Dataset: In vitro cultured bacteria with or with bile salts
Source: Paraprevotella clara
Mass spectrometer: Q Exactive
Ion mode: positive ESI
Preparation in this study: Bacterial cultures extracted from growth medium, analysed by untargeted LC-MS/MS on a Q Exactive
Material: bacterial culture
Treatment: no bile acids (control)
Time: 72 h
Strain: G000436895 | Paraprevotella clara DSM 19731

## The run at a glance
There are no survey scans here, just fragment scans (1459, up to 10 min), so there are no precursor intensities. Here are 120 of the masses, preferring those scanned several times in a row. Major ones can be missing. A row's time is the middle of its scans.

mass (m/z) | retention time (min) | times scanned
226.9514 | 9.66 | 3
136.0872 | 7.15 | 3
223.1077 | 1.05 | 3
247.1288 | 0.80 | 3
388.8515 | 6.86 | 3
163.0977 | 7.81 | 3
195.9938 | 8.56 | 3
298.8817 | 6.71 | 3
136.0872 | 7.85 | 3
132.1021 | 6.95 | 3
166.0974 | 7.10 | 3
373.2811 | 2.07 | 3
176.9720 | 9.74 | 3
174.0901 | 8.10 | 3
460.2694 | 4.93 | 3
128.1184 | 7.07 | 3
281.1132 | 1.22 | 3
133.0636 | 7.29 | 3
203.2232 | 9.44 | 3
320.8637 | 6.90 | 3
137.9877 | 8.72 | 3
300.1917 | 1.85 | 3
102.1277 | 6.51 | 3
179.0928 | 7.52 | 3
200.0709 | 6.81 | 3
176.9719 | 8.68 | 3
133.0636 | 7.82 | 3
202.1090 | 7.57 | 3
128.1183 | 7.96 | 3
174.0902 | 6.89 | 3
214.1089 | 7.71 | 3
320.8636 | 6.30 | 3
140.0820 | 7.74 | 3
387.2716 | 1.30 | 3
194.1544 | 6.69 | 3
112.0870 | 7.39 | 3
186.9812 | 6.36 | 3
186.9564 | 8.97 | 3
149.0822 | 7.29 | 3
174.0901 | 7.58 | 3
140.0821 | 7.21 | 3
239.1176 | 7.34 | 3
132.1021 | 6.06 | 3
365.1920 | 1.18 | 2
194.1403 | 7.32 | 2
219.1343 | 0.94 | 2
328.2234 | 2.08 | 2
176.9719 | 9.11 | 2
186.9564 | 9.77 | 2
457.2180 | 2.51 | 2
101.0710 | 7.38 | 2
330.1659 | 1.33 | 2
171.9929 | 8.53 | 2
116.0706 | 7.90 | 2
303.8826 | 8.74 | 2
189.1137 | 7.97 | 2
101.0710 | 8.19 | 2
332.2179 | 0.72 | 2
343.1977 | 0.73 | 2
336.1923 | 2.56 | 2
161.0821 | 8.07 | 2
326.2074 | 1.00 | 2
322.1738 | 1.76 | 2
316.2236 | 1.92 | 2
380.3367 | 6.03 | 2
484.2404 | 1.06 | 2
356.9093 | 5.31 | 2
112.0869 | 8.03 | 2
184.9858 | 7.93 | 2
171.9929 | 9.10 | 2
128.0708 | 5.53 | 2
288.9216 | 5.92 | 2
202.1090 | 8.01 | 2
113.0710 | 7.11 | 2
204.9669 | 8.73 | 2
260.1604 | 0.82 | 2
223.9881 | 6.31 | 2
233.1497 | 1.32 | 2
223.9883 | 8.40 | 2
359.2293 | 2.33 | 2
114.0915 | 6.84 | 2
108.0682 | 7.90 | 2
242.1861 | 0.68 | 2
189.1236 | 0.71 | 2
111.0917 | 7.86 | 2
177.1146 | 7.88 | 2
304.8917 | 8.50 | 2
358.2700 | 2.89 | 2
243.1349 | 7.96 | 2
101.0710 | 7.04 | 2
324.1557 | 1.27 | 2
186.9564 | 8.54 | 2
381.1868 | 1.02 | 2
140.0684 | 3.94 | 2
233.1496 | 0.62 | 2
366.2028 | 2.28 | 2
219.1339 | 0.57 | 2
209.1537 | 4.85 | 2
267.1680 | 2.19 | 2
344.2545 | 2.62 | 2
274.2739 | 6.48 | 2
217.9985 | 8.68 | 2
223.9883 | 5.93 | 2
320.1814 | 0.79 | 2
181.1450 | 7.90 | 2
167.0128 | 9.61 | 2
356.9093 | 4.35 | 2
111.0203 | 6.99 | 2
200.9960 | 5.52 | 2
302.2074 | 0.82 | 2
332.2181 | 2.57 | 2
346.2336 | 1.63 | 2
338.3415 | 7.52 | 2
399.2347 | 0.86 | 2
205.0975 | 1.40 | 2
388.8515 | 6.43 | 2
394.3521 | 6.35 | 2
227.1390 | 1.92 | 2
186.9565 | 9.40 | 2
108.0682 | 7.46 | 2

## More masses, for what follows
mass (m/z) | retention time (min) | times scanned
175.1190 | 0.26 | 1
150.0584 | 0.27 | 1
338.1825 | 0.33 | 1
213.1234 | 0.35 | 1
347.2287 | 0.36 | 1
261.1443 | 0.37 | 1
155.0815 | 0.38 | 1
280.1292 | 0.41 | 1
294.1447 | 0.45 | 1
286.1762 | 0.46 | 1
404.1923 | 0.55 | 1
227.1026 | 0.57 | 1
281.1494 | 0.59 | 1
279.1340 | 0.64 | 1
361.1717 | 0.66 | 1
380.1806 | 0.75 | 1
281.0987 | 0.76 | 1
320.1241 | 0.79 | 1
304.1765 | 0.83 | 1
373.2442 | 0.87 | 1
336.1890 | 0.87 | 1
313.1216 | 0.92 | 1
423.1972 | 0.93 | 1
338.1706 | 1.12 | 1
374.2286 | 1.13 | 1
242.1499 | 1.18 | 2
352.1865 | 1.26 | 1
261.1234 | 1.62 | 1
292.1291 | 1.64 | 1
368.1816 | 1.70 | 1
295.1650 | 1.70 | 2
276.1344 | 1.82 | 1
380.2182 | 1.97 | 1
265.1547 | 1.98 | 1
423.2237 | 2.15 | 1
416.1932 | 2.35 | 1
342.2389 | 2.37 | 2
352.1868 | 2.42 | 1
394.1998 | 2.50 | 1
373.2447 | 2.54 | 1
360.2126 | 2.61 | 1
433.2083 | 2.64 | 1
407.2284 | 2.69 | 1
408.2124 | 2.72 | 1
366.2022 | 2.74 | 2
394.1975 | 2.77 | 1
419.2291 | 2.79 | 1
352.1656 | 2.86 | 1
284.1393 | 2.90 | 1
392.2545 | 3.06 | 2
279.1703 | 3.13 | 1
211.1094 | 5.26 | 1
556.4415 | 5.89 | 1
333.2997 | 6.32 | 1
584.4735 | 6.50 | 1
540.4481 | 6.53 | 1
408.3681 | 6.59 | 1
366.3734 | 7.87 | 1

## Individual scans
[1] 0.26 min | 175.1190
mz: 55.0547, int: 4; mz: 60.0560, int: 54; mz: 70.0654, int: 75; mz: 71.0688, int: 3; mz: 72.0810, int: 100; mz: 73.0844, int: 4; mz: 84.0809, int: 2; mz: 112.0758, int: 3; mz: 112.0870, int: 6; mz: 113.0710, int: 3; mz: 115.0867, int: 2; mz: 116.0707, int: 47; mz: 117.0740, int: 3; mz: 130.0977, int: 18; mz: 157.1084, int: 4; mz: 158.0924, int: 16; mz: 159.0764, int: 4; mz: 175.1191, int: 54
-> C6H14N4O2, seen as [M+H]+. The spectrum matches Arginine, N=C(N)NCCCC(N)C(=O)O (MSI level 2).
Peak formulas, by exact mass: m/z 70.0654 C4H8N+; m/z 72.0810 C4H10N+; m/z 112.0870 C5H10N3+ loss of CH5NO2; m/z 113.0710 C5H9N2O+ loss of CH6N2O; m/z 115.0867 C5H11N2O+ loss of CH4N2O; m/z 116.0707 C5H10NO2+ (piece *CCCC(N)C(=O)O); m/z 130.0977 C5H12N3O+ loss of CH3NO; m/z 157.1084 C6H13N4O+ loss of H2O; m/z 158.0924 C6H12N3O2+ loss of NH3; m/z 175.1191 precursor

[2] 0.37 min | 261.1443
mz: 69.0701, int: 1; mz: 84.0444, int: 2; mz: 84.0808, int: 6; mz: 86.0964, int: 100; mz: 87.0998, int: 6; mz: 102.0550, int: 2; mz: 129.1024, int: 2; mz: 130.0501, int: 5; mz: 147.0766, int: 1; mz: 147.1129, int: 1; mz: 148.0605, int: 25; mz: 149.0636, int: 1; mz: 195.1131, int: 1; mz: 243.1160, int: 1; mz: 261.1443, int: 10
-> Neutral formula C11H20N2O5 ([M+H]+); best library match Leu-Glu, SMILES CC(C)CC(N)C(=O)NC(CCC(=O)O)C(=O)O. Ambiguous: Isoleucylglutamate (CCC(C)C(N)C(=O)NC(CCC(=O)O)C(=O)O) fits too. Class: Carboxylic acids and derivatives.
Peak formulas, by exact mass: m/z 69.0701 C5H9+; m/z 84.0444 C4H6NO+; m/z 84.0808 C5H10N+; m/z 86.0964 C5H12N+; m/z 102.0550 C4H8NO2+; m/z 129.1024 C6H13N2O+; m/z 130.0501 C5H8NO3+; m/z 147.0766 C5H11N2O3+; m/z 147.1129 C6H15N2O2+; m/z 148.0605 C5H10NO4+; m/z 261.1443 precursor

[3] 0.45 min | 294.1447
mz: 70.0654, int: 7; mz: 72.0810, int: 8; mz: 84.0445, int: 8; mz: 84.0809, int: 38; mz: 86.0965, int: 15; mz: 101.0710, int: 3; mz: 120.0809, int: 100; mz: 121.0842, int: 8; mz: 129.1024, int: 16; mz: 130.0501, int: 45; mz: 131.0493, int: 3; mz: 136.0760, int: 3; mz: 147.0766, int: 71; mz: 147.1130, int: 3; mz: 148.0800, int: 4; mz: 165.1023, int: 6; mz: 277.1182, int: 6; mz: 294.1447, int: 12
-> Level 3: C14H19N3O4 | [M+H]+ | Phe-Gln or isomer | C(c1ccccc1)C(N)C(=O)NC(CCC(N)=O)C(=O)O.
Peak formulas, by exact mass: m/z 84.0445 C4H6NO+; m/z 84.0809 C5H10N+; m/z 86.0965 C5H12N+; m/z 101.0710 C4H9N2O+; m/z 120.0809 C8H10N+; m/z 129.1024 C6H13N2O+; m/z 130.0501 C5H8NO3+; m/z 131.0493 C9H7O+; m/z 147.0766 C5H11N2O3+; m/z 147.1130 C6H15N2O2+; m/z 165.1023 C9H13N2O+; m/z 277.1182 C14H17N2O4+ loss of NH3; m/z 294.1447 precursor

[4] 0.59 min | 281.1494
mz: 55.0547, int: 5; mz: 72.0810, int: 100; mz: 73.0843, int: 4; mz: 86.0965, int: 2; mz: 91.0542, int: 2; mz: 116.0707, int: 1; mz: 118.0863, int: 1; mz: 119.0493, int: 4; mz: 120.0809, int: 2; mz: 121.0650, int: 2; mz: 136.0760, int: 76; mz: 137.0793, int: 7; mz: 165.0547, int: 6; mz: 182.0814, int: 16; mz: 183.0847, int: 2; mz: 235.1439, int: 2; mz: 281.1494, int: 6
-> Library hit: Val-Tyr; C14H20N2O4; [M+H]+; NC(C(=O)NC(Cc1ccc(O)cc1)C(=O)O)C(C)C. Alternative with the same formula: Tyrosyl-Valine (CC(C)C(NC(=O)C(N)Cc1ccc(O)cc1)C(=O)O).
Peak formulas, by exact mass: m/z 55.0547 C4H7+; m/z 72.0810 C4H10N+; m/z 91.0542 C7H7+; m/z 119.0493 C8H7O+; m/z 136.0760 C8H10NO+; m/z 165.0547 C9H9O3+; m/z 182.0814 C9H12NO3+ loss of C5H9NO; m/z 235.1439 C13H19N2O2+ loss of CH2O2; m/z 281.1494 precursor

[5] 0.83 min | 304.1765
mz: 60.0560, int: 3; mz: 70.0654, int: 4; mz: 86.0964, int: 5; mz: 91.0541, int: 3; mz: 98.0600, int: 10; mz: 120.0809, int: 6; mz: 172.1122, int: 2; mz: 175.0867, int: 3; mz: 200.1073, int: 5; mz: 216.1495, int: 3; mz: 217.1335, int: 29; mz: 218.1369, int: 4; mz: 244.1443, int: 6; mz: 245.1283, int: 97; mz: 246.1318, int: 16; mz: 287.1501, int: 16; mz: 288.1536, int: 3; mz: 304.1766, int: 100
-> [M+H]+ of C15H21N5O2; probably N=C(N)NCCCC1NC(=O)C(Cc2ccccc2)NC1=O or a near isomer. Class: Carboxylic acids and derivatives.
Peak formulas, by exact mass: m/z 70.0654 C4H8N+; m/z 86.0964 C5H12N+; m/z 98.0600 C5H8NO+; m/z 120.0809 C8H10N+; m/z 200.1073 C13H14NO+; m/z 217.1335 C13H17N2O+ loss of C2H5N3O; m/z 244.1443 C14H18N3O+ loss of CH4N2O; m/z 245.1283 C14H17N2O2+ loss of CH5N3; m/z 287.1501 C15H19N4O2+ loss of NH3; m/z 304.1766 precursor

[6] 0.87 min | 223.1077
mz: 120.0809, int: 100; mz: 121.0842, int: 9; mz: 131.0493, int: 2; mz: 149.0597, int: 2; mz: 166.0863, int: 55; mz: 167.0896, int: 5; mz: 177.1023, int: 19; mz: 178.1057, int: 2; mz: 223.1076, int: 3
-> Putatively Glycyl-L-phenylalanine (C11H14N2O3, [M+H]+): NCC(=O)NC(Cc1ccccc1)C(=O)O.
Peak formulas, by exact mass: m/z 120.0809 C8H10N+ phenylalanine immonium; m/z 131.0493 C9H7O+ loss of C2H8N2O2; m/z 149.0597 C9H9O2+ (piece *C(Cc1ccccc1)C(=O)O); m/z 166.0863 C9H12NO2+ (piece *NC(Cc1ccccc1)C(=O)O); m/z 177.1023 C10H13N2O+ loss of CH2O2; m/z 223.1076 precursor

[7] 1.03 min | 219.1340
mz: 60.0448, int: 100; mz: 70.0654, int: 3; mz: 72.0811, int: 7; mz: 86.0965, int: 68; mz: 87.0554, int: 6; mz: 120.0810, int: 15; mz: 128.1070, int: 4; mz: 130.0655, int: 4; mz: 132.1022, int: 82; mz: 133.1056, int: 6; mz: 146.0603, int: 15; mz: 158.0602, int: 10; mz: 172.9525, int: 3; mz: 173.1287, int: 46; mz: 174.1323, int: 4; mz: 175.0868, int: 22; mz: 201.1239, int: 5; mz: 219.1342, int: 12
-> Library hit: Serylleucine; C9H18N2O4; [M+H]+; CC(C)CC(NC(=O)C(N)CO)C(=O)O. The spectrum does not separate it from Ser-Ile (CCC(C)C(NC(=O)C(N)CO)C(=O)O).
Peak formulas, by exact mass: m/z 60.0448 C2H6NO+; m/z 70.0654 C4H8N+; m/z 72.0811 C4H10N+; m/z 86.0965 C5H12N+; m/z 87.0554 C3H7N2O+; m/z 128.1070 C7H14NO+ loss of C2H5NO3; m/z 132.1022 C6H14NO2+ loss of C3H5NO2; m/z 173.1287 C8H17N2O2+ loss of CH2O2; m/z 201.1239 C9H17N2O3+ loss of H2O; m/z 219.1342 precursor

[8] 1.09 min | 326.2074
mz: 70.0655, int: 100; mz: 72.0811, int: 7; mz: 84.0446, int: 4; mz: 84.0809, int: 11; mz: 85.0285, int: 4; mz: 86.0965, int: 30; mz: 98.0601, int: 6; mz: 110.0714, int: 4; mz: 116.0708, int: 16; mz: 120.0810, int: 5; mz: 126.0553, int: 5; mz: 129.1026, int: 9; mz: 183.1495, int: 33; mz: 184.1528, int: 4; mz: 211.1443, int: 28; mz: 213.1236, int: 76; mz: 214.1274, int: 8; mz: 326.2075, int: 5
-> Tentatively Ile-Pro-Pro, CCC(C)C(N)C(=O)N1CCCC1C(=O)N1CCCC1C(=O)O or a related isomer (C16H27N3O4, [M+H]+). Class: Polypeptides.
Peak formulas, by exact mass: m/z 70.0655 C4H8N+; m/z 72.0811 C4H10N+; m/z 84.0809 C5H10N+; m/z 86.0965 C5H12N+; m/z 98.0601 C5H8NO+; m/z 110.0714 C5H8N3+; m/z 116.0708 C5H10NO2+; m/z 120.0810 C8H10N+; m/z 126.0553 C6H8NO2+; m/z 129.1026 C6H13N2O+; m/z 183.1495 C10H19N2O+; m/z 211.1443 C11H19N2O2+; m/z 213.1236 C10H17N2O3+; m/z 326.2075 precursor

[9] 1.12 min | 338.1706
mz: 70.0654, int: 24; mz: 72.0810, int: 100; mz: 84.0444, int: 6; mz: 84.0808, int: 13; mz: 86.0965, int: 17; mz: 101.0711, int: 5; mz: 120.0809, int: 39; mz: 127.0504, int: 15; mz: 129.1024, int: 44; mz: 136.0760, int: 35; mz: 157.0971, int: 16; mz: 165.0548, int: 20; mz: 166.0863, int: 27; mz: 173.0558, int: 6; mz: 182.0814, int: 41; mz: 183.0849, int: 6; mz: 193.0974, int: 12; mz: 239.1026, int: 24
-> Tentatively Val-Gly-Tyr, CC(C)C(N)C(=O)NCC(=O)NC(Cc1ccc(O)cc1)C(=O)O or a related isomer (C16H23N3O5, [M+H]+).
Peak formulas, by exact mass: m/z 70.0654 C4H8N+; m/z 72.0810 C4H10N+; m/z 84.0444 C4H6NO+; m/z 84.0808 C5H10N+; m/z 86.0965 C5H12N+; m/z 101.0711 C4H9N2O+; m/z 120.0809 C8H10N+; m/z 127.0504 C5H7N2O2+; m/z 129.1024 C6H13N2O+; m/z 136.0760 C8H10NO+; m/z 157.0971 C7H13N2O2+; m/z 165.0548 C9H9O3+; m/z 166.0863 C9H12NO2+; m/z 173.0558 C6H9N2O4+; m/z 182.0814 C9H12NO3+; m/z 193.0974 C10H13N2O2+; m/z 239.1026 C11H15N2O4+ loss of C5H9NO
Candidates for C16H23N3O5 [M+H]+, with the chance of each: Val-Gly-Tyr, CC(C)C(N)C(=O)NCC(=O)NC(Cc1ccc(O)cc1)C(=O)O, p=34%; Gly-Val-Tyr, CC(C)C(NC(=O)CN)C(=O)NC(Cc1ccc(O)cc1)C(=O)O, p=8%; not listed, p=58%

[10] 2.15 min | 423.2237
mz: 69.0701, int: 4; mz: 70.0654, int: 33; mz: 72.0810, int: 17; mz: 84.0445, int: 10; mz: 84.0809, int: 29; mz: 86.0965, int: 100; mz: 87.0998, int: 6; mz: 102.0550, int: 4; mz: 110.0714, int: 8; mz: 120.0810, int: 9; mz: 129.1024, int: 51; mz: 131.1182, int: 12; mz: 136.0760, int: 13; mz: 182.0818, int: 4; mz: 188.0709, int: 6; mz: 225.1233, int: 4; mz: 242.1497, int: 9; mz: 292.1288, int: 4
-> Tentatively Ile-Gln-Tyr, CCC(C)C(N)C(=O)NC(CCC(N)=O)C(=O)NC(Cc1ccc(O)cc1)C(=O)O or a related isomer (C20H30N4O6, [M+H]+).
Peak formulas, by exact mass: m/z 70.0654 C4H8N+; m/z 72.0810 C4H10N+; m/z 84.0445 C4H6NO+; m/z 84.0809 C5H10N+; m/z 86.0965 C5H12N+; m/z 102.0550 C4H8NO2+; m/z 110.0714 C5H8N3+; m/z 120.0810 C8H10N+; m/z 129.1024 C6H13N2O+; m/z 131.1182 C6H15N2O+; m/z 136.0760 C8H10NO+; m/z 188.0709 C11H10NO2+; m/z 225.1233 C11H17N2O3+; m/z 242.1497 C11H20N3O3+; m/z 292.1288 C14H18N3O4+
Candidates for C20H30N4O6 [M+H]+, with the chance of each: Ile-Gln-Tyr, CCC(C)C(N)C(=O)NC(CCC(N)=O)C(=O)NC(Cc1ccc(O)cc1)C(=O)O, p=22%; Leu-Gln-Tyr, CC(C)CC(N)C(=O)NC(CCC(N)=O)C(=O)NC(Cc1ccc(O)cc1)C(=O)O, p=4%; not listed, p=74%

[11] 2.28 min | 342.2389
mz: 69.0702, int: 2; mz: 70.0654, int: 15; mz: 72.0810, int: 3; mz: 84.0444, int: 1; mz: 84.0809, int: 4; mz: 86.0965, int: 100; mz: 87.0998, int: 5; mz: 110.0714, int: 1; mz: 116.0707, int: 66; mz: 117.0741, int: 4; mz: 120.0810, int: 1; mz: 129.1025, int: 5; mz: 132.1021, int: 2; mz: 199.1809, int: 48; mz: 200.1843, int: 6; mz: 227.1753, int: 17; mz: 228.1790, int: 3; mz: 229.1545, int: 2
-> Tentatively Ile-Ile-Pro, CCC(C)C(N)C(=O)NC(C(=O)N1CCCC1C(=O)O)C(C)CC or a related isomer (C17H31N3O4, [M+H]+).
Peak formulas, by exact mass: m/z 70.0654 C4H8N+; m/z 84.0809 C5H10N+; m/z 86.0965 C5H12N+; m/z 116.0707 C5H10NO2+; m/z 129.1025 C6H13N2O+; m/z 199.1809 C11H23N2O+; m/z 227.1753 C12H23N2O2+
Candidates for C17H31N3O4 [M+H]+, with the chance of each: Ile-Ile-Pro, CCC(C)C(N)C(=O)NC(C(=O)N1CCCC1C(=O)O)C(C)CC, p=25%; Ile-Leu-Pro, CCC(C)C(N)C(=O)NC(CC(C)C)C(=O)N1CCCC1C(=O)O, p=8%; Leu-Ile-Pro, CCC(C)C(NC(=O)C(N)CC(C)C)C(=O)N1CCCC1C(=O)O, p=5%; Leu-Leu-Pro, CC(C)CC(N)C(=O)NC(CC(C)C)C(=O)N1CCCC1C(=O)O, p=5%; not listed, p=57%

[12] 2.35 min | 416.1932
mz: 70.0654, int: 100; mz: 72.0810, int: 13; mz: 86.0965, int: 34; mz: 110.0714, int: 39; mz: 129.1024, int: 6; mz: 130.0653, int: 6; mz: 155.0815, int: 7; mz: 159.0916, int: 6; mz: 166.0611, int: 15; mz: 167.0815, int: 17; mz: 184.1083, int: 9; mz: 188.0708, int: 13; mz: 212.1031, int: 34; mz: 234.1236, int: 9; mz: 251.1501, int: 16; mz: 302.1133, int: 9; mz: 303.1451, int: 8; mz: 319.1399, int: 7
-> Tentatively NC(=O)CC(NC(=O)C1CCCN1)C(=O)NC(Cc1c[nH]c2ccccc12)C(=O)O or a related isomer (C20H25N5O5, [M+H]+). Class: Carboxylic acids and derivatives.
Peak formulas, by exact mass: m/z 70.0654 C4H8N+; m/z 72.0810 C4H10N+; m/z 86.0965 C5H12N+; m/z 110.0714 C5H8N3+; m/z 129.1024 C6H13N2O+; m/z 130.0653 C9H8N+; m/z 155.0815 C7H11N2O2+; m/z 159.0916 C10H11N2+; m/z 166.0611 C7H8N3O2+; m/z 167.0815 C8H11N2O2+; m/z 184.1083 C8H14N3O2+; m/z 188.0708 C11H10NO2+; m/z 212.1031 C9H14N3O3+; m/z 234.1236 C12H16N3O2+; m/z 251.1501 C12H19N4O2+; m/z 302.1133 C15H16N3O4+; m/z 303.1451 C15H19N4O3+; m/z 319.1399 C15H19N4O4+ loss of C5H7NO

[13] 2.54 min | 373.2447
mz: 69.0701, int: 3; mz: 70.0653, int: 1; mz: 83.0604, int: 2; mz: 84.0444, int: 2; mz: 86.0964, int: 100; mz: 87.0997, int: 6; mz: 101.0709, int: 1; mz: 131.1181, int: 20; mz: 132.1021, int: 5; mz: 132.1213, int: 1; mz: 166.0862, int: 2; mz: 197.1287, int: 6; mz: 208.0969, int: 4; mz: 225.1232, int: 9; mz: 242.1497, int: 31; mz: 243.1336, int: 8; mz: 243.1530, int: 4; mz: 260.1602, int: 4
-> Tentatively Gln-Leu-Ile, CCC(C)C(NC(=O)C(CC(C)C)NC(=O)C(N)CCC(N)=O)C(=O)O or a related isomer (C17H32N4O5, [M+H]+).
Peak formulas, by exact mass: m/z 86.0964 C5H12N+; m/z 131.1181 C6H15N2O+; m/z 132.1021 C6H14NO2+; m/z 197.1287 C10H17N2O2+; m/z 225.1232 C11H17N2O3+; m/z 242.1497 C11H20N3O3+; m/z 243.1336 C11H19N2O4+

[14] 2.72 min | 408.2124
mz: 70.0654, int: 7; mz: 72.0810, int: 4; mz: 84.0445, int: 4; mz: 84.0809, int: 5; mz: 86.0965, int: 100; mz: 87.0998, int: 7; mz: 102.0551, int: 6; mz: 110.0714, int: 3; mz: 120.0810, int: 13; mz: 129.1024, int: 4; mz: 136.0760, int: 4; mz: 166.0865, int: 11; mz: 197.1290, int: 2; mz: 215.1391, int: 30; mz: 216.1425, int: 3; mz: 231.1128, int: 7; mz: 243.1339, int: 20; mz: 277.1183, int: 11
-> Tentatively Ile-Glu-Phe, CCC(C)C(N)C(=O)NC(CCC(=O)O)C(=O)NC(Cc1ccccc1)C(=O)O or a related isomer (C20H29N3O6, [M+H]+).
Peak formulas, by exact mass: m/z 70.0654 C4H8N+; m/z 72.0810 C4H10N+; m/z 84.0445 C4H6NO+; m/z 84.0809 C5H10N+; m/z 86.0965 C5H12N+; m/z 102.0551 C4H8NO2+; m/z 120.0810 C8H10N+; m/z 166.0865 C9H12NO2+; m/z 215.1391 C10H19N2O3+; m/z 231.1128 C13H15N2O2+; m/z 243.1339 C11H19N2O4+; m/z 277.1183 C14H17N2O4+
Candidates for C20H29N3O6 [M+H]+, with the chance of each: Ile-Glu-Phe, CCC(C)C(N)C(=O)NC(CCC(=O)O)C(=O)NC(Cc1ccccc1)C(=O)O, p=34%; Leu-Glu-Phe, CC(C)CC(N)C(=O)NC(CCC(=O)O)C(=O)NC(Cc1ccccc1)C(=O)O, p=9%; Glu-Ile-Phe, CCC(C)C(NC(=O)C(N)CCC(=O)O)C(=O)NC(Cc1ccccc1)C(=O)O, p=4%; not listed, p=53%

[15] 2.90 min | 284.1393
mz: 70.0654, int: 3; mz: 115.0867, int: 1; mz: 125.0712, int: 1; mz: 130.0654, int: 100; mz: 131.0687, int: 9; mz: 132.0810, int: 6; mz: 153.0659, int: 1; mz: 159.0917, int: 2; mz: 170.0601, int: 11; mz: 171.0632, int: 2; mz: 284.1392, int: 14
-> Putatively cyclo(L-Trp-L-Pro) (C16H17N3O2, [M+H]+): O=C1NC(Cc2c[nH]c3ccccc23)C(=O)N2CCCC12. Belongs to Carboxylic acids and derivatives.
Peak formulas, by exact mass: m/z 115.0867 C5H11N2O+; m/z 125.0712 C6H9N2O+; m/z 130.0654 C9H8N+ indolylmethyl (quinolinium); m/z 132.0810 C9H10N+ (piece *Cc1c[nH]c2ccccc12); m/z 153.0659 C7H9N2O2+ (piece *C1NC(=O)C2CCCN2C1=O); m/z 159.0917 C10H11N2+ tryptophan immonium; m/z 170.0601 C11H8NO+; m/z 284.1392 precursor

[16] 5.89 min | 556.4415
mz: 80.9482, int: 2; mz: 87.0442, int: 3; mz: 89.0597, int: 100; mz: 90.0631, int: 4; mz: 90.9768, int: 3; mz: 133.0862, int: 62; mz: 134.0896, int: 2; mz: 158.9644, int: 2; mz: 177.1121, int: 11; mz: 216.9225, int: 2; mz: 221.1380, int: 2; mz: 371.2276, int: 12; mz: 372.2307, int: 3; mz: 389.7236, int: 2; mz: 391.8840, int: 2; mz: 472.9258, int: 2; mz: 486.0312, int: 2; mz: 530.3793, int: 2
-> [M+NH4]+ of C28H58O9; probably Octaethylene glycol monododecyl ether, CCCCCCCCCCCCOCCOCCOCCOCCOCCOCCOCCOCCO or a near isomer. Class: Organooxygen compounds.
Peak formulas, by exact mass: m/z 89.0597 C4H9O2+; m/z 133.0862 C6H13O3+; m/z 177.1121 C8H17O4+; m/z 371.2276 C16H35O9+

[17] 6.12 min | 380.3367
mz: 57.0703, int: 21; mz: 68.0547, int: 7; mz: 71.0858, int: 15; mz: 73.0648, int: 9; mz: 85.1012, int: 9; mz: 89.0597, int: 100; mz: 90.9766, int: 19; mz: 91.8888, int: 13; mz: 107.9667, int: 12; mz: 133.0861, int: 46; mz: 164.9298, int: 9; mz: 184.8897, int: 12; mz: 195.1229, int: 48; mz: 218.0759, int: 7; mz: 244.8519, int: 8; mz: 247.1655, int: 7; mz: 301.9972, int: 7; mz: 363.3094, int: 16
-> [M+NH4]+ of C20H42O5; probably 3,6,9,12-Tetraoxatetracosan-1-ol, CCCCCCCCCCCCOCCOCCOCCOCCO or a near isomer. Class: Organooxygen compounds.
Peak formulas, by exact mass: m/z 57.0703 C4H9+; m/z 71.0858 C5H11+; m/z 73.0648 C4H9O+; m/z 85.1012 C6H13+; m/z 195.1229 C8H19O5+

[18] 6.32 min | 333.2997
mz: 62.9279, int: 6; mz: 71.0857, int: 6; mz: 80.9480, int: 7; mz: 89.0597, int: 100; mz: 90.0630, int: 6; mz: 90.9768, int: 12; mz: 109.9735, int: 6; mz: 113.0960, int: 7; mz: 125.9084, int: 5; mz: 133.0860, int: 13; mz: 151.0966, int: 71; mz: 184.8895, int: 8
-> Tentatively 2-[2-(2-tridecoxyethoxy)ethoxy]ethanol, CCCCCCCCCCCCCOCCOCCOCCO or a related isomer (C19H40O4, [M+H]+).
Peak formulas, by exact mass: m/z 71.0857 C5H11+; m/z 113.0960 C7H13O+; m/z 151.0966 C6H15O4+

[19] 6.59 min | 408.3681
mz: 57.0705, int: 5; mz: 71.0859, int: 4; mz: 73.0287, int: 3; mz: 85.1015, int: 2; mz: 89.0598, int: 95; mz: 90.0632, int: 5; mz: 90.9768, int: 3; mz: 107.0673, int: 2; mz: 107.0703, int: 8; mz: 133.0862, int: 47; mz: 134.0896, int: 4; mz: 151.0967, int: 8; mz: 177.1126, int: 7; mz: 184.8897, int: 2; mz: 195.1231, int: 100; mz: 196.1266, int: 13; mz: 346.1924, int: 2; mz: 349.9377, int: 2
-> Tentatively 2-[2-[2-(2-tetradecoxyethoxy)ethoxy]ethoxy]ethanol, CCCCCCCCCCCCCCOCCOCCOCCOCCO or a related isomer (C22H46O5, [M+NH4]+). Class: Organooxygen compounds.
Peak formulas, by exact mass: m/z 57.0705 C4H9+; m/z 107.0703 C4H11O3+; m/z 151.0967 C6H15O4+; m/z 195.1231 C8H19O5+

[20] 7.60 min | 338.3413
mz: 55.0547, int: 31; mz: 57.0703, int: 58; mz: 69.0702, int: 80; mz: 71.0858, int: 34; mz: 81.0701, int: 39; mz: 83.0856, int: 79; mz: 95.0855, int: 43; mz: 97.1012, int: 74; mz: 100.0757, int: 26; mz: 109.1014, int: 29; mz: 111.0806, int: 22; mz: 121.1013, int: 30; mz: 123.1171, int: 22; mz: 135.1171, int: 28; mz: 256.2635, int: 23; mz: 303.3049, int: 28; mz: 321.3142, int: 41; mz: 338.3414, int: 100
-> FA 22:1 amide, C22H43NO, [M+H]+ (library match). Double-bond position and branching are not determined.
Peak formulas, by exact mass: m/z 55.0547 C4H7+; m/z 57.0703 C4H9+; m/z 69.0702 C5H9+; m/z 71.0858 C5H11+; m/z 81.0701 C6H9+; m/z 83.0856 C6H11+; m/z 95.0855 C7H11+; m/z 97.1012 C7H13+; m/z 100.0757 C5H10NO+; m/z 109.1014 C8H13+; m/z 111.0806 C7H11O+; m/z 121.1013 C9H13+; m/z 123.1171 C9H15+; m/z 135.1171 C10H15+; m/z 303.3049 C22H39+ loss of H2O + NH3; m/z 338.3414 precursor

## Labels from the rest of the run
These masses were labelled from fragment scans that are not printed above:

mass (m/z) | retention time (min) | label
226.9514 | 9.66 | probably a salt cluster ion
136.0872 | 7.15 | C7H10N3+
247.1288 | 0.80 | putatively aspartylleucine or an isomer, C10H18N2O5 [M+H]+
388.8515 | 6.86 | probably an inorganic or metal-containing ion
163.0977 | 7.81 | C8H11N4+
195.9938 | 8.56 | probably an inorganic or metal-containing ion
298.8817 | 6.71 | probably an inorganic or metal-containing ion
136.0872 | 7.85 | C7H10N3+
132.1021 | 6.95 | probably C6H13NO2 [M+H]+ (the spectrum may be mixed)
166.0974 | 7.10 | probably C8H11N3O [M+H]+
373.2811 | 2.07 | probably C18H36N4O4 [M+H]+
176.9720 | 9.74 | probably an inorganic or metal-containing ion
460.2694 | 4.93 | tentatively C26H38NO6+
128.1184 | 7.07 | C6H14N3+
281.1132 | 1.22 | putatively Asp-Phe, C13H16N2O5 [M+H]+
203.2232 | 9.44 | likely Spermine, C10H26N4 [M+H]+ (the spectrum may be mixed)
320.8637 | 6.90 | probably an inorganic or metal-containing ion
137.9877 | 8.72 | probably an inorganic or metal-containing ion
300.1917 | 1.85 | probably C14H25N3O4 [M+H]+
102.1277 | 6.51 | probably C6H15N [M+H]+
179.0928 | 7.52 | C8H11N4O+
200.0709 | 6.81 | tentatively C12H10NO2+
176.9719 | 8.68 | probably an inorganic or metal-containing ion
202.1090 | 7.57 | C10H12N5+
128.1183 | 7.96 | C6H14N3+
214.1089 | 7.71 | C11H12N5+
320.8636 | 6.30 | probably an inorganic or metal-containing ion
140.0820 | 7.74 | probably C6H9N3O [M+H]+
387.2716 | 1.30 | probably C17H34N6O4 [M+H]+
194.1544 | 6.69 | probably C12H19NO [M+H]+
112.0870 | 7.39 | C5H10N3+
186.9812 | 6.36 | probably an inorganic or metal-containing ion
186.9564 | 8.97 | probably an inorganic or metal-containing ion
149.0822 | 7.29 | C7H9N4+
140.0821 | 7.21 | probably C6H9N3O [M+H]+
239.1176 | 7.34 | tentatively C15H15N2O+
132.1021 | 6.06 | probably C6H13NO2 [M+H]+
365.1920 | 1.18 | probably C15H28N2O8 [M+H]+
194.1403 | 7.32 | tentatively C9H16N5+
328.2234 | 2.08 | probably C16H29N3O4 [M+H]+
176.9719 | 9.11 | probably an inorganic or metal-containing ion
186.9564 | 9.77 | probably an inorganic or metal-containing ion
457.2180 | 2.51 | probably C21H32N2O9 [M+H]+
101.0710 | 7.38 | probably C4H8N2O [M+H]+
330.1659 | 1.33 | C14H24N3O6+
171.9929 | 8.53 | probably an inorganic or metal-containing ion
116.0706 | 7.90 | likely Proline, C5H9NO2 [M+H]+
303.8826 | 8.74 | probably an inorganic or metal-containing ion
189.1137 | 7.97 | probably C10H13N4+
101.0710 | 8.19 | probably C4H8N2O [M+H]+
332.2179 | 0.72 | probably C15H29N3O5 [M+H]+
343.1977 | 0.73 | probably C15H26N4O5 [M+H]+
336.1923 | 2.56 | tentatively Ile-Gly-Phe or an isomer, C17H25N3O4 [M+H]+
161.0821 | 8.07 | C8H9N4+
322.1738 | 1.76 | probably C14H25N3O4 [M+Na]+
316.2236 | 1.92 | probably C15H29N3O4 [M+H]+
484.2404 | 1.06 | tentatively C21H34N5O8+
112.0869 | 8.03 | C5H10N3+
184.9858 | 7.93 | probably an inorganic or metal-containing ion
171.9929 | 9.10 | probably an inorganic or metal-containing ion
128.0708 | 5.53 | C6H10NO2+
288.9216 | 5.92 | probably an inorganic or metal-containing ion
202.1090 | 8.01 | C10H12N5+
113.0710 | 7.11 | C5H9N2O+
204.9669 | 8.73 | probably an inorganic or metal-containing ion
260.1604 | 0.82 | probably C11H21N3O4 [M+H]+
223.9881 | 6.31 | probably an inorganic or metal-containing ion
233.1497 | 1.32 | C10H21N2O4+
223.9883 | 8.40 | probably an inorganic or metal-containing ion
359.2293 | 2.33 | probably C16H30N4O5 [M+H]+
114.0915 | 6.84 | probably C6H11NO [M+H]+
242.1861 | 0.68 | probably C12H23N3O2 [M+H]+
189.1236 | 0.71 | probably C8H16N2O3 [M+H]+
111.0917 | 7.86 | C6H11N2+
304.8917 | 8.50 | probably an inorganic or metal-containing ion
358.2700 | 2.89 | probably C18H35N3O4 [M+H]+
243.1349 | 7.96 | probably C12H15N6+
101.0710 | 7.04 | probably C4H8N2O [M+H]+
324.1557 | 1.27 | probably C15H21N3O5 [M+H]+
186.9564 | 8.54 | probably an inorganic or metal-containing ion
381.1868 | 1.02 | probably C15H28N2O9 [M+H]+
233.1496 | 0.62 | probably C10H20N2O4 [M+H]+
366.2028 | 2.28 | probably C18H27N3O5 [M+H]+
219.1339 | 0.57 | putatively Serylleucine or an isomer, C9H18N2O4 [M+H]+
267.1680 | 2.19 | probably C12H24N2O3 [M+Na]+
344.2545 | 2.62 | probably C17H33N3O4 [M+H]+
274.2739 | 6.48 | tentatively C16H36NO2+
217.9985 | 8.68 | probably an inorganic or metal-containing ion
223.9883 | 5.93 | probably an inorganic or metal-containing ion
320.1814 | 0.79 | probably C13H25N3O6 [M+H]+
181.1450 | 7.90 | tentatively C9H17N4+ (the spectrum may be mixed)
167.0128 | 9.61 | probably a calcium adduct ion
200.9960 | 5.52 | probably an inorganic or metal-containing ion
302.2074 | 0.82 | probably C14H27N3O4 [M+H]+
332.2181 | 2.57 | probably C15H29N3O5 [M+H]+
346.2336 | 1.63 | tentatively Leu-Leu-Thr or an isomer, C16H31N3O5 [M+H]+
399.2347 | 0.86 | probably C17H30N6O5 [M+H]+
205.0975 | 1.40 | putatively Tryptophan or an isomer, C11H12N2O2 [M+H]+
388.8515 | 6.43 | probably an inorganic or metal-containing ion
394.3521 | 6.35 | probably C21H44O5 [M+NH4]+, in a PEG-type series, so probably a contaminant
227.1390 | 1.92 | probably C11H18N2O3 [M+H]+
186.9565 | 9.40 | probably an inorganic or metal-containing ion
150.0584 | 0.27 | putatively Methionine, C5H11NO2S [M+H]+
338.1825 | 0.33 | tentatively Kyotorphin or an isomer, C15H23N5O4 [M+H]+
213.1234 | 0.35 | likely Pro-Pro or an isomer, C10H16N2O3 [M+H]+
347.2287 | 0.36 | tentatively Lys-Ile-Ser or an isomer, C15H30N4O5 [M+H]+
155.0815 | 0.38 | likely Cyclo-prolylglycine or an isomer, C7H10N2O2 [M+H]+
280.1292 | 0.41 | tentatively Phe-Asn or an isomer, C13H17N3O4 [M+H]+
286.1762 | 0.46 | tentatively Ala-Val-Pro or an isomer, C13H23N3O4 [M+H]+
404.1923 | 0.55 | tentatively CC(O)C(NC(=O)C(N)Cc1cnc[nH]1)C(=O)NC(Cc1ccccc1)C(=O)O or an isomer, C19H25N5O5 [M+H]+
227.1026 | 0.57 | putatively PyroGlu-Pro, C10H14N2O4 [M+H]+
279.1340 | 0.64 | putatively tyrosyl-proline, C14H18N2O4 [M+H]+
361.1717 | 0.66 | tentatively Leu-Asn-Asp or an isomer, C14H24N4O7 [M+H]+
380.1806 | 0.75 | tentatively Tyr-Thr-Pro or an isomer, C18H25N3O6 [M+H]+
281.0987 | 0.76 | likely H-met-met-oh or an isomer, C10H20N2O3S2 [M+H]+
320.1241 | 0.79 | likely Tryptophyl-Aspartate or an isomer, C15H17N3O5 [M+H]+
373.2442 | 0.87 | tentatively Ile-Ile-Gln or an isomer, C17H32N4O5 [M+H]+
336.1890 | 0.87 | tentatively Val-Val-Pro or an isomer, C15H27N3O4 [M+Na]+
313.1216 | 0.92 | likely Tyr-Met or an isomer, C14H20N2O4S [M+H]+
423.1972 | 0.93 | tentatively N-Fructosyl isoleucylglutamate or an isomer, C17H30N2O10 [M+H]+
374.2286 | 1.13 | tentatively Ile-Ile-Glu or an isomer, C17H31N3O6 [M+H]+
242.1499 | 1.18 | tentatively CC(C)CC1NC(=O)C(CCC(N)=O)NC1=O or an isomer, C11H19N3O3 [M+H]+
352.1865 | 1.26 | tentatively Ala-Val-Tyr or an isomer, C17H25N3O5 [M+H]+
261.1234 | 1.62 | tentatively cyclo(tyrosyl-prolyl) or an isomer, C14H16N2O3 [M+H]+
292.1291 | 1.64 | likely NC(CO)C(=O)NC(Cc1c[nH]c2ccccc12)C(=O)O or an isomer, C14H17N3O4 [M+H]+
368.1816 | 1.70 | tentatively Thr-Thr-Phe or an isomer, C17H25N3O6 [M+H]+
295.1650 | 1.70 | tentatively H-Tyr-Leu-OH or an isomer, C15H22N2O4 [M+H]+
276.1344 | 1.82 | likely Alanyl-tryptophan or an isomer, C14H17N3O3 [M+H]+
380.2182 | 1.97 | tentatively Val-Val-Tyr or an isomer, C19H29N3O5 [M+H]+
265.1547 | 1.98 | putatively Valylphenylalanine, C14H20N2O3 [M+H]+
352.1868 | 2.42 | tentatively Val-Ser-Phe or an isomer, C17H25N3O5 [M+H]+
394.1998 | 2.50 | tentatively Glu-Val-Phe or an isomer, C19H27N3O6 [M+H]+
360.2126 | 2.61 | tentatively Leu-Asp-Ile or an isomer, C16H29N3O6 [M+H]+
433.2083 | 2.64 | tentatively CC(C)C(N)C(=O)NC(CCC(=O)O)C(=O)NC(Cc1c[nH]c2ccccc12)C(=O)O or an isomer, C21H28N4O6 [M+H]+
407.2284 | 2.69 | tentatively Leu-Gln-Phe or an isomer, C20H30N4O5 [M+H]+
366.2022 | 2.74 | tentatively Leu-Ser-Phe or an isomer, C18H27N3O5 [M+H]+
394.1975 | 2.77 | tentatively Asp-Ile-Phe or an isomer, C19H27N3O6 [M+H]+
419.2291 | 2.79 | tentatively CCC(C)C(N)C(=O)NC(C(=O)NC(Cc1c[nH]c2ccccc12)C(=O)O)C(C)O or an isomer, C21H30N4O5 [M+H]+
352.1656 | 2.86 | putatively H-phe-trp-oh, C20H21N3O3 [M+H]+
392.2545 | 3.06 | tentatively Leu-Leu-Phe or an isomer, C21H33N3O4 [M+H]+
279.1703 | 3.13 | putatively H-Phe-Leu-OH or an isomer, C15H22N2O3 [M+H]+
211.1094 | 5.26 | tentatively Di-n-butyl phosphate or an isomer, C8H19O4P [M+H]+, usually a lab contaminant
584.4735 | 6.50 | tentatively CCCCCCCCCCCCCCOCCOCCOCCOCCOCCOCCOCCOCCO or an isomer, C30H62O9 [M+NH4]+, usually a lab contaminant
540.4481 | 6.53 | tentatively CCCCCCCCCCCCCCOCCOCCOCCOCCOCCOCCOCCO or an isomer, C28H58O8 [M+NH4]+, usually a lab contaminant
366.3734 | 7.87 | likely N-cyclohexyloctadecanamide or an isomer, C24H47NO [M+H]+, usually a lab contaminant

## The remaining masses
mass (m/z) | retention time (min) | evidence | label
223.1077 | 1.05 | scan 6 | putatively Glycyl-L-phenylalanine, C11H14N2O3 [M+H]+
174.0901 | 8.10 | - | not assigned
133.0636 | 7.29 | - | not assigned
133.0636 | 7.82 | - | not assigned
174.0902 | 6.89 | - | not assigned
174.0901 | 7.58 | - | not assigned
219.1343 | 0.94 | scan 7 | putatively Serylleucine or an isomer, C9H18N2O4 [M+H]+
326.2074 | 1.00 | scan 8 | tentatively Ile-Pro-Pro or an isomer, C16H27N3O4 [M+H]+
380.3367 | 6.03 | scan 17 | likely 3,6,9,12-Tetraoxatetracosan-1-ol or an isomer, C20H42O5 [M+NH4]+, usually a lab contaminant
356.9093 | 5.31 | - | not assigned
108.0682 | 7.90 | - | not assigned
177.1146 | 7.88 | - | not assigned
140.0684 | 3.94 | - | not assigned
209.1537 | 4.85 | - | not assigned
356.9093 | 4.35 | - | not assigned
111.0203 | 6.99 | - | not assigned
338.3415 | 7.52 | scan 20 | putatively FA 22:1 amide, C22H43NO [M+H]+, usually a lab contaminant
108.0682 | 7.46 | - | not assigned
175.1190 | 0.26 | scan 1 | putatively Arginine, C6H14N4O2 [M+H]+
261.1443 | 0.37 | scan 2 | putatively Leu-Glu or an isomer, C11H20N2O5 [M+H]+
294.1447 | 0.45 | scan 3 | tentatively Phe-Gln or an isomer, C14H19N3O4 [M+H]+
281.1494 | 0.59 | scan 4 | putatively Val-Tyr or an isomer, C14H20N2O4 [M+H]+
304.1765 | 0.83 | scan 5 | likely N=C(N)NCCCC1NC(=O)C(Cc2ccccc2)NC1=O or an isomer, C15H21N5O2 [M+H]+
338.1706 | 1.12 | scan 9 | tentatively Val-Gly-Tyr or an isomer, C16H23N3O5 [M+H]+
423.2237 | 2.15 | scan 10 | tentatively Ile-Gln-Tyr or an isomer, C20H30N4O6 [M+H]+
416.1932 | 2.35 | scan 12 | tentatively NC(=O)CC(NC(=O)C1CCCN1)C(=O)NC(Cc1c[nH]c2ccccc12)C(=O)O or an isomer, C20H25N5O5 [M+H]+
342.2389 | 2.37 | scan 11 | tentatively Ile-Ile-Pro or an isomer, C17H31N3O4 [M+H]+
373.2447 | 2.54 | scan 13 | tentatively Gln-Leu-Ile or an isomer, C17H32N4O5 [M+H]+
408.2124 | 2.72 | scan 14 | tentatively Ile-Glu-Phe or an isomer, C20H29N3O6 [M+H]+
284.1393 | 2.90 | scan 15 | putatively cyclo(L-Trp-L-Pro), C16H17N3O2 [M+H]+
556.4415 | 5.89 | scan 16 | likely Octaethylene glycol monododecyl ether or an isomer, C28H58O9 [M+NH4]+, usually a lab contaminant
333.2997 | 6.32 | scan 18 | tentatively 2-[2-(2-tridecoxyethoxy)ethoxy]ethanol or an isomer, C19H40O4 [M+H]+, usually a lab contaminant
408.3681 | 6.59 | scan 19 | tentatively 2-[2-[2-(2-tetradecoxyethoxy)ethoxy]ethoxy]ethanol or an isomer, C22H46O5 [M+NH4]+, usually a lab contaminant

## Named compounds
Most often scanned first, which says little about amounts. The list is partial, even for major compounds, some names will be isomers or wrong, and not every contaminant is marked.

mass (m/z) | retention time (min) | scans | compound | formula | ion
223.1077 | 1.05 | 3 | putatively Glycyl-L-phenylalanine | C11H14N2O3 | [M+H]+
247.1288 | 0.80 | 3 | putatively aspartylleucine or an isomer | C10H18N2O5 | [M+H]+
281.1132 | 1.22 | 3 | putatively Asp-Phe | C13H16N2O5 | [M+H]+
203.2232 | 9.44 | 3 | likely Spermine (the spectrum may be mixed) | C10H26N4 | [M+H]+
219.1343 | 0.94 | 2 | putatively Serylleucine or an isomer | C9H18N2O4 | [M+H]+
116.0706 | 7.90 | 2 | likely Proline | C5H9NO2 | [M+H]+
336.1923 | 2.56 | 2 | tentatively Ile-Gly-Phe or an isomer | C17H25N3O4 | [M+H]+
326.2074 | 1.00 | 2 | tentatively Ile-Pro-Pro or an isomer | C16H27N3O4 | [M+H]+
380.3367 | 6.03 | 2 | likely 3,6,9,12-Tetraoxatetracosan-1-ol or an isomer, usually a lab contaminant | C20H42O5 | [M+NH4]+
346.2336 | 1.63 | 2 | tentatively Leu-Leu-Thr or an isomer | C16H31N3O5 | [M+H]+
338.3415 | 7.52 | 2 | putatively FA 22:1 amide, usually a lab contaminant | C22H43NO | [M+H]+
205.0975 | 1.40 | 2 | putatively Tryptophan or an isomer | C11H12N2O2 | [M+H]+
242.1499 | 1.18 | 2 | tentatively CC(C)CC1NC(=O)C(CCC(N)=O)NC1=O or an isomer | C11H19N3O3 | [M+H]+
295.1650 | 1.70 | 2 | tentatively H-Tyr-Leu-OH or an isomer | C15H22N2O4 | [M+H]+
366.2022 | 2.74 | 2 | tentatively Leu-Ser-Phe or an isomer | C18H27N3O5 | [M+H]+
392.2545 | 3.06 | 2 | tentatively Leu-Leu-Phe or an isomer | C21H33N3O4 | [M+H]+
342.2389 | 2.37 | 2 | tentatively Ile-Ile-Pro or an isomer | C17H31N3O4 | [M+H]+
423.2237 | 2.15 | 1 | tentatively Ile-Gln-Tyr or an isomer | C20H30N4O6 | [M+H]+
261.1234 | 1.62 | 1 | tentatively cyclo(tyrosyl-prolyl) or an isomer | C14H16N2O3 | [M+H]+
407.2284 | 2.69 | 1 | tentatively Leu-Gln-Phe or an isomer | C20H30N4O5 | [M+H]+
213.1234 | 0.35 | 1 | likely Pro-Pro or an isomer | C10H16N2O3 | [M+H]+
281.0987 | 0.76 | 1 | likely H-met-met-oh or an isomer | C10H20N2O3S2 | [M+H]+
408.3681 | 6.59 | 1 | tentatively 2-[2-[2-(2-tetradecoxyethoxy)ethoxy]ethoxy]ethanol or an isomer, usually a lab contaminant | C22H46O5 | [M+NH4]+
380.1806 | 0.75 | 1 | tentatively Tyr-Thr-Pro or an isomer | C18H25N3O6 | [M+H]+
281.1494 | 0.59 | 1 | putatively Val-Tyr or an isomer | C14H20N2O4 | [M+H]+
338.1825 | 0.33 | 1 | tentatively Kyotorphin or an isomer | C15H23N5O4 | [M+H]+
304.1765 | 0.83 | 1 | likely N=C(N)NCCCC1NC(=O)C(Cc2ccccc2)NC1=O or an isomer | C15H21N5O2 | [M+H]+
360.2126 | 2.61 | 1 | tentatively Leu-Asp-Ile or an isomer | C16H29N3O6 | [M+H]+
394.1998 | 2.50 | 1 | tentatively Glu-Val-Phe or an isomer | C19H27N3O6 | [M+H]+
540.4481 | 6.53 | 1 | tentatively CCCCCCCCCCCCCCOCCOCCOCCOCCOCCOCCOCCO or an isomer, usually a lab contaminant | C28H58O8 | [M+NH4]+
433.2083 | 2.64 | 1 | tentatively CC(C)C(N)C(=O)NC(CCC(=O)O)C(=O)NC(Cc1c[nH]c2ccccc12)C(=O)O or an isomer | C21H28N4O6 | [M+H]+
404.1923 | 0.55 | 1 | tentatively CC(O)C(NC(=O)C(N)Cc1cnc[nH]1)C(=O)NC(Cc1ccccc1)C(=O)O or an isomer | C19H25N5O5 | [M+H]+
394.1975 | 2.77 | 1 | tentatively Asp-Ile-Phe or an isomer | C19H27N3O6 | [M+H]+
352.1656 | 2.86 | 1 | putatively H-phe-trp-oh | C20H21N3O3 | [M+H]+
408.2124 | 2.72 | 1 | tentatively Ile-Glu-Phe or an isomer | C20H29N3O6 | [M+H]+
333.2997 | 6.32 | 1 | tentatively 2-[2-(2-tridecoxyethoxy)ethoxy]ethanol or an isomer, usually a lab contaminant | C19H40O4 | [M+H]+
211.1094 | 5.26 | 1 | tentatively Di-n-butyl phosphate or an isomer, usually a lab contaminant | C8H19O4P | [M+H]+
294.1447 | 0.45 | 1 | tentatively Phe-Gln or an isomer | C14H19N3O4 | [M+H]+
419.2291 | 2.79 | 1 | tentatively CCC(C)C(N)C(=O)NC(C(=O)NC(Cc1c[nH]c2ccccc12)C(=O)O)C(C)O or an isomer | C21H30N4O5 | [M+H]+
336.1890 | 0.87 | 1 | tentatively Val-Val-Pro or an isomer | C15H27N3O4 | [M+Na]+
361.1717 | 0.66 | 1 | tentatively Leu-Asn-Asp or an isomer | C14H24N4O7 | [M+H]+
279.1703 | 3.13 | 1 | putatively H-Phe-Leu-OH or an isomer | C15H22N2O3 | [M+H]+
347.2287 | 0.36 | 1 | tentatively Lys-Ile-Ser or an isomer | C15H30N4O5 | [M+H]+
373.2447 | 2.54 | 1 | tentatively Gln-Leu-Ile or an isomer | C17H32N4O5 | [M+H]+
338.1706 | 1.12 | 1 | tentatively Val-Gly-Tyr or an isomer | C16H23N3O5 | [M+H]+
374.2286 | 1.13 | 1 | tentatively Ile-Ile-Glu or an isomer | C17H31N3O6 | [M+H]+
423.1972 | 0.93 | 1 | tentatively N-Fructosyl isoleucylglutamate or an isomer | C17H30N2O10 | [M+H]+
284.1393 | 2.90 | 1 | putatively cyclo(L-Trp-L-Pro) | C16H17N3O2 | [M+H]+
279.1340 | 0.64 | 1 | putatively tyrosyl-proline | C14H18N2O4 | [M+H]+
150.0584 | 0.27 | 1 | putatively Methionine | C5H11NO2S | [M+H]+
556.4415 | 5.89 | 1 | likely Octaethylene glycol monododecyl ether or an isomer, usually a lab contaminant | C28H58O9 | [M+NH4]+
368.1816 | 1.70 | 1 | tentatively Thr-Thr-Phe or an isomer | C17H25N3O6 | [M+H]+
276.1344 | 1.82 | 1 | likely Alanyl-tryptophan or an isomer | C14H17N3O3 | [M+H]+
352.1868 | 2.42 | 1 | tentatively Val-Ser-Phe or an isomer | C17H25N3O5 | [M+H]+
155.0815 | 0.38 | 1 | likely Cyclo-prolylglycine or an isomer | C7H10N2O2 | [M+H]+
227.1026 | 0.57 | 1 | putatively PyroGlu-Pro | C10H14N2O4 | [M+H]+
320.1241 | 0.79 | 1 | likely Tryptophyl-Aspartate or an isomer | C15H17N3O5 | [M+H]+
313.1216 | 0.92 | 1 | likely Tyr-Met or an isomer | C14H20N2O4S | [M+H]+
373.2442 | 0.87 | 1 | tentatively Ile-Ile-Gln or an isomer | C17H32N4O5 | [M+H]+
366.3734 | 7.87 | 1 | likely N-cyclohexyloctadecanamide or an isomer, usually a lab contaminant | C24H47NO | [M+H]+
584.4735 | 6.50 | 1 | tentatively CCCCCCCCCCCCCCOCCOCCOCCOCCOCCOCCOCCOCCO or an isomer, usually a lab contaminant | C30H62O9 | [M+NH4]+
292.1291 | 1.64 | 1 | likely NC(CO)C(=O)NC(Cc1c[nH]c2ccccc12)C(=O)O or an isomer | C14H17N3O4 | [M+H]+
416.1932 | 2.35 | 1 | tentatively NC(=O)CC(NC(=O)C1CCCN1)C(=O)NC(Cc1c[nH]c2ccccc12)C(=O)O or an isomer | C20H25N5O5 | [M+H]+
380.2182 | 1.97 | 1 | tentatively Val-Val-Tyr or an isomer | C19H29N3O5 | [M+H]+
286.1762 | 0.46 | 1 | tentatively Ala-Val-Pro or an isomer | C13H23N3O4 | [M+H]+
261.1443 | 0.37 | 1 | putatively Leu-Glu or an isomer | C11H20N2O5 | [M+H]+
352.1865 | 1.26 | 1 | tentatively Ala-Val-Tyr or an isomer | C17H25N3O5 | [M+H]+
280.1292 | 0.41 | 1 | tentatively Phe-Asn or an isomer | C13H17N3O4 | [M+H]+
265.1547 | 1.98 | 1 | putatively Valylphenylalanine | C14H20N2O3 | [M+H]+
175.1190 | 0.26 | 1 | putatively Arginine | C6H14N4O2 | [M+H]+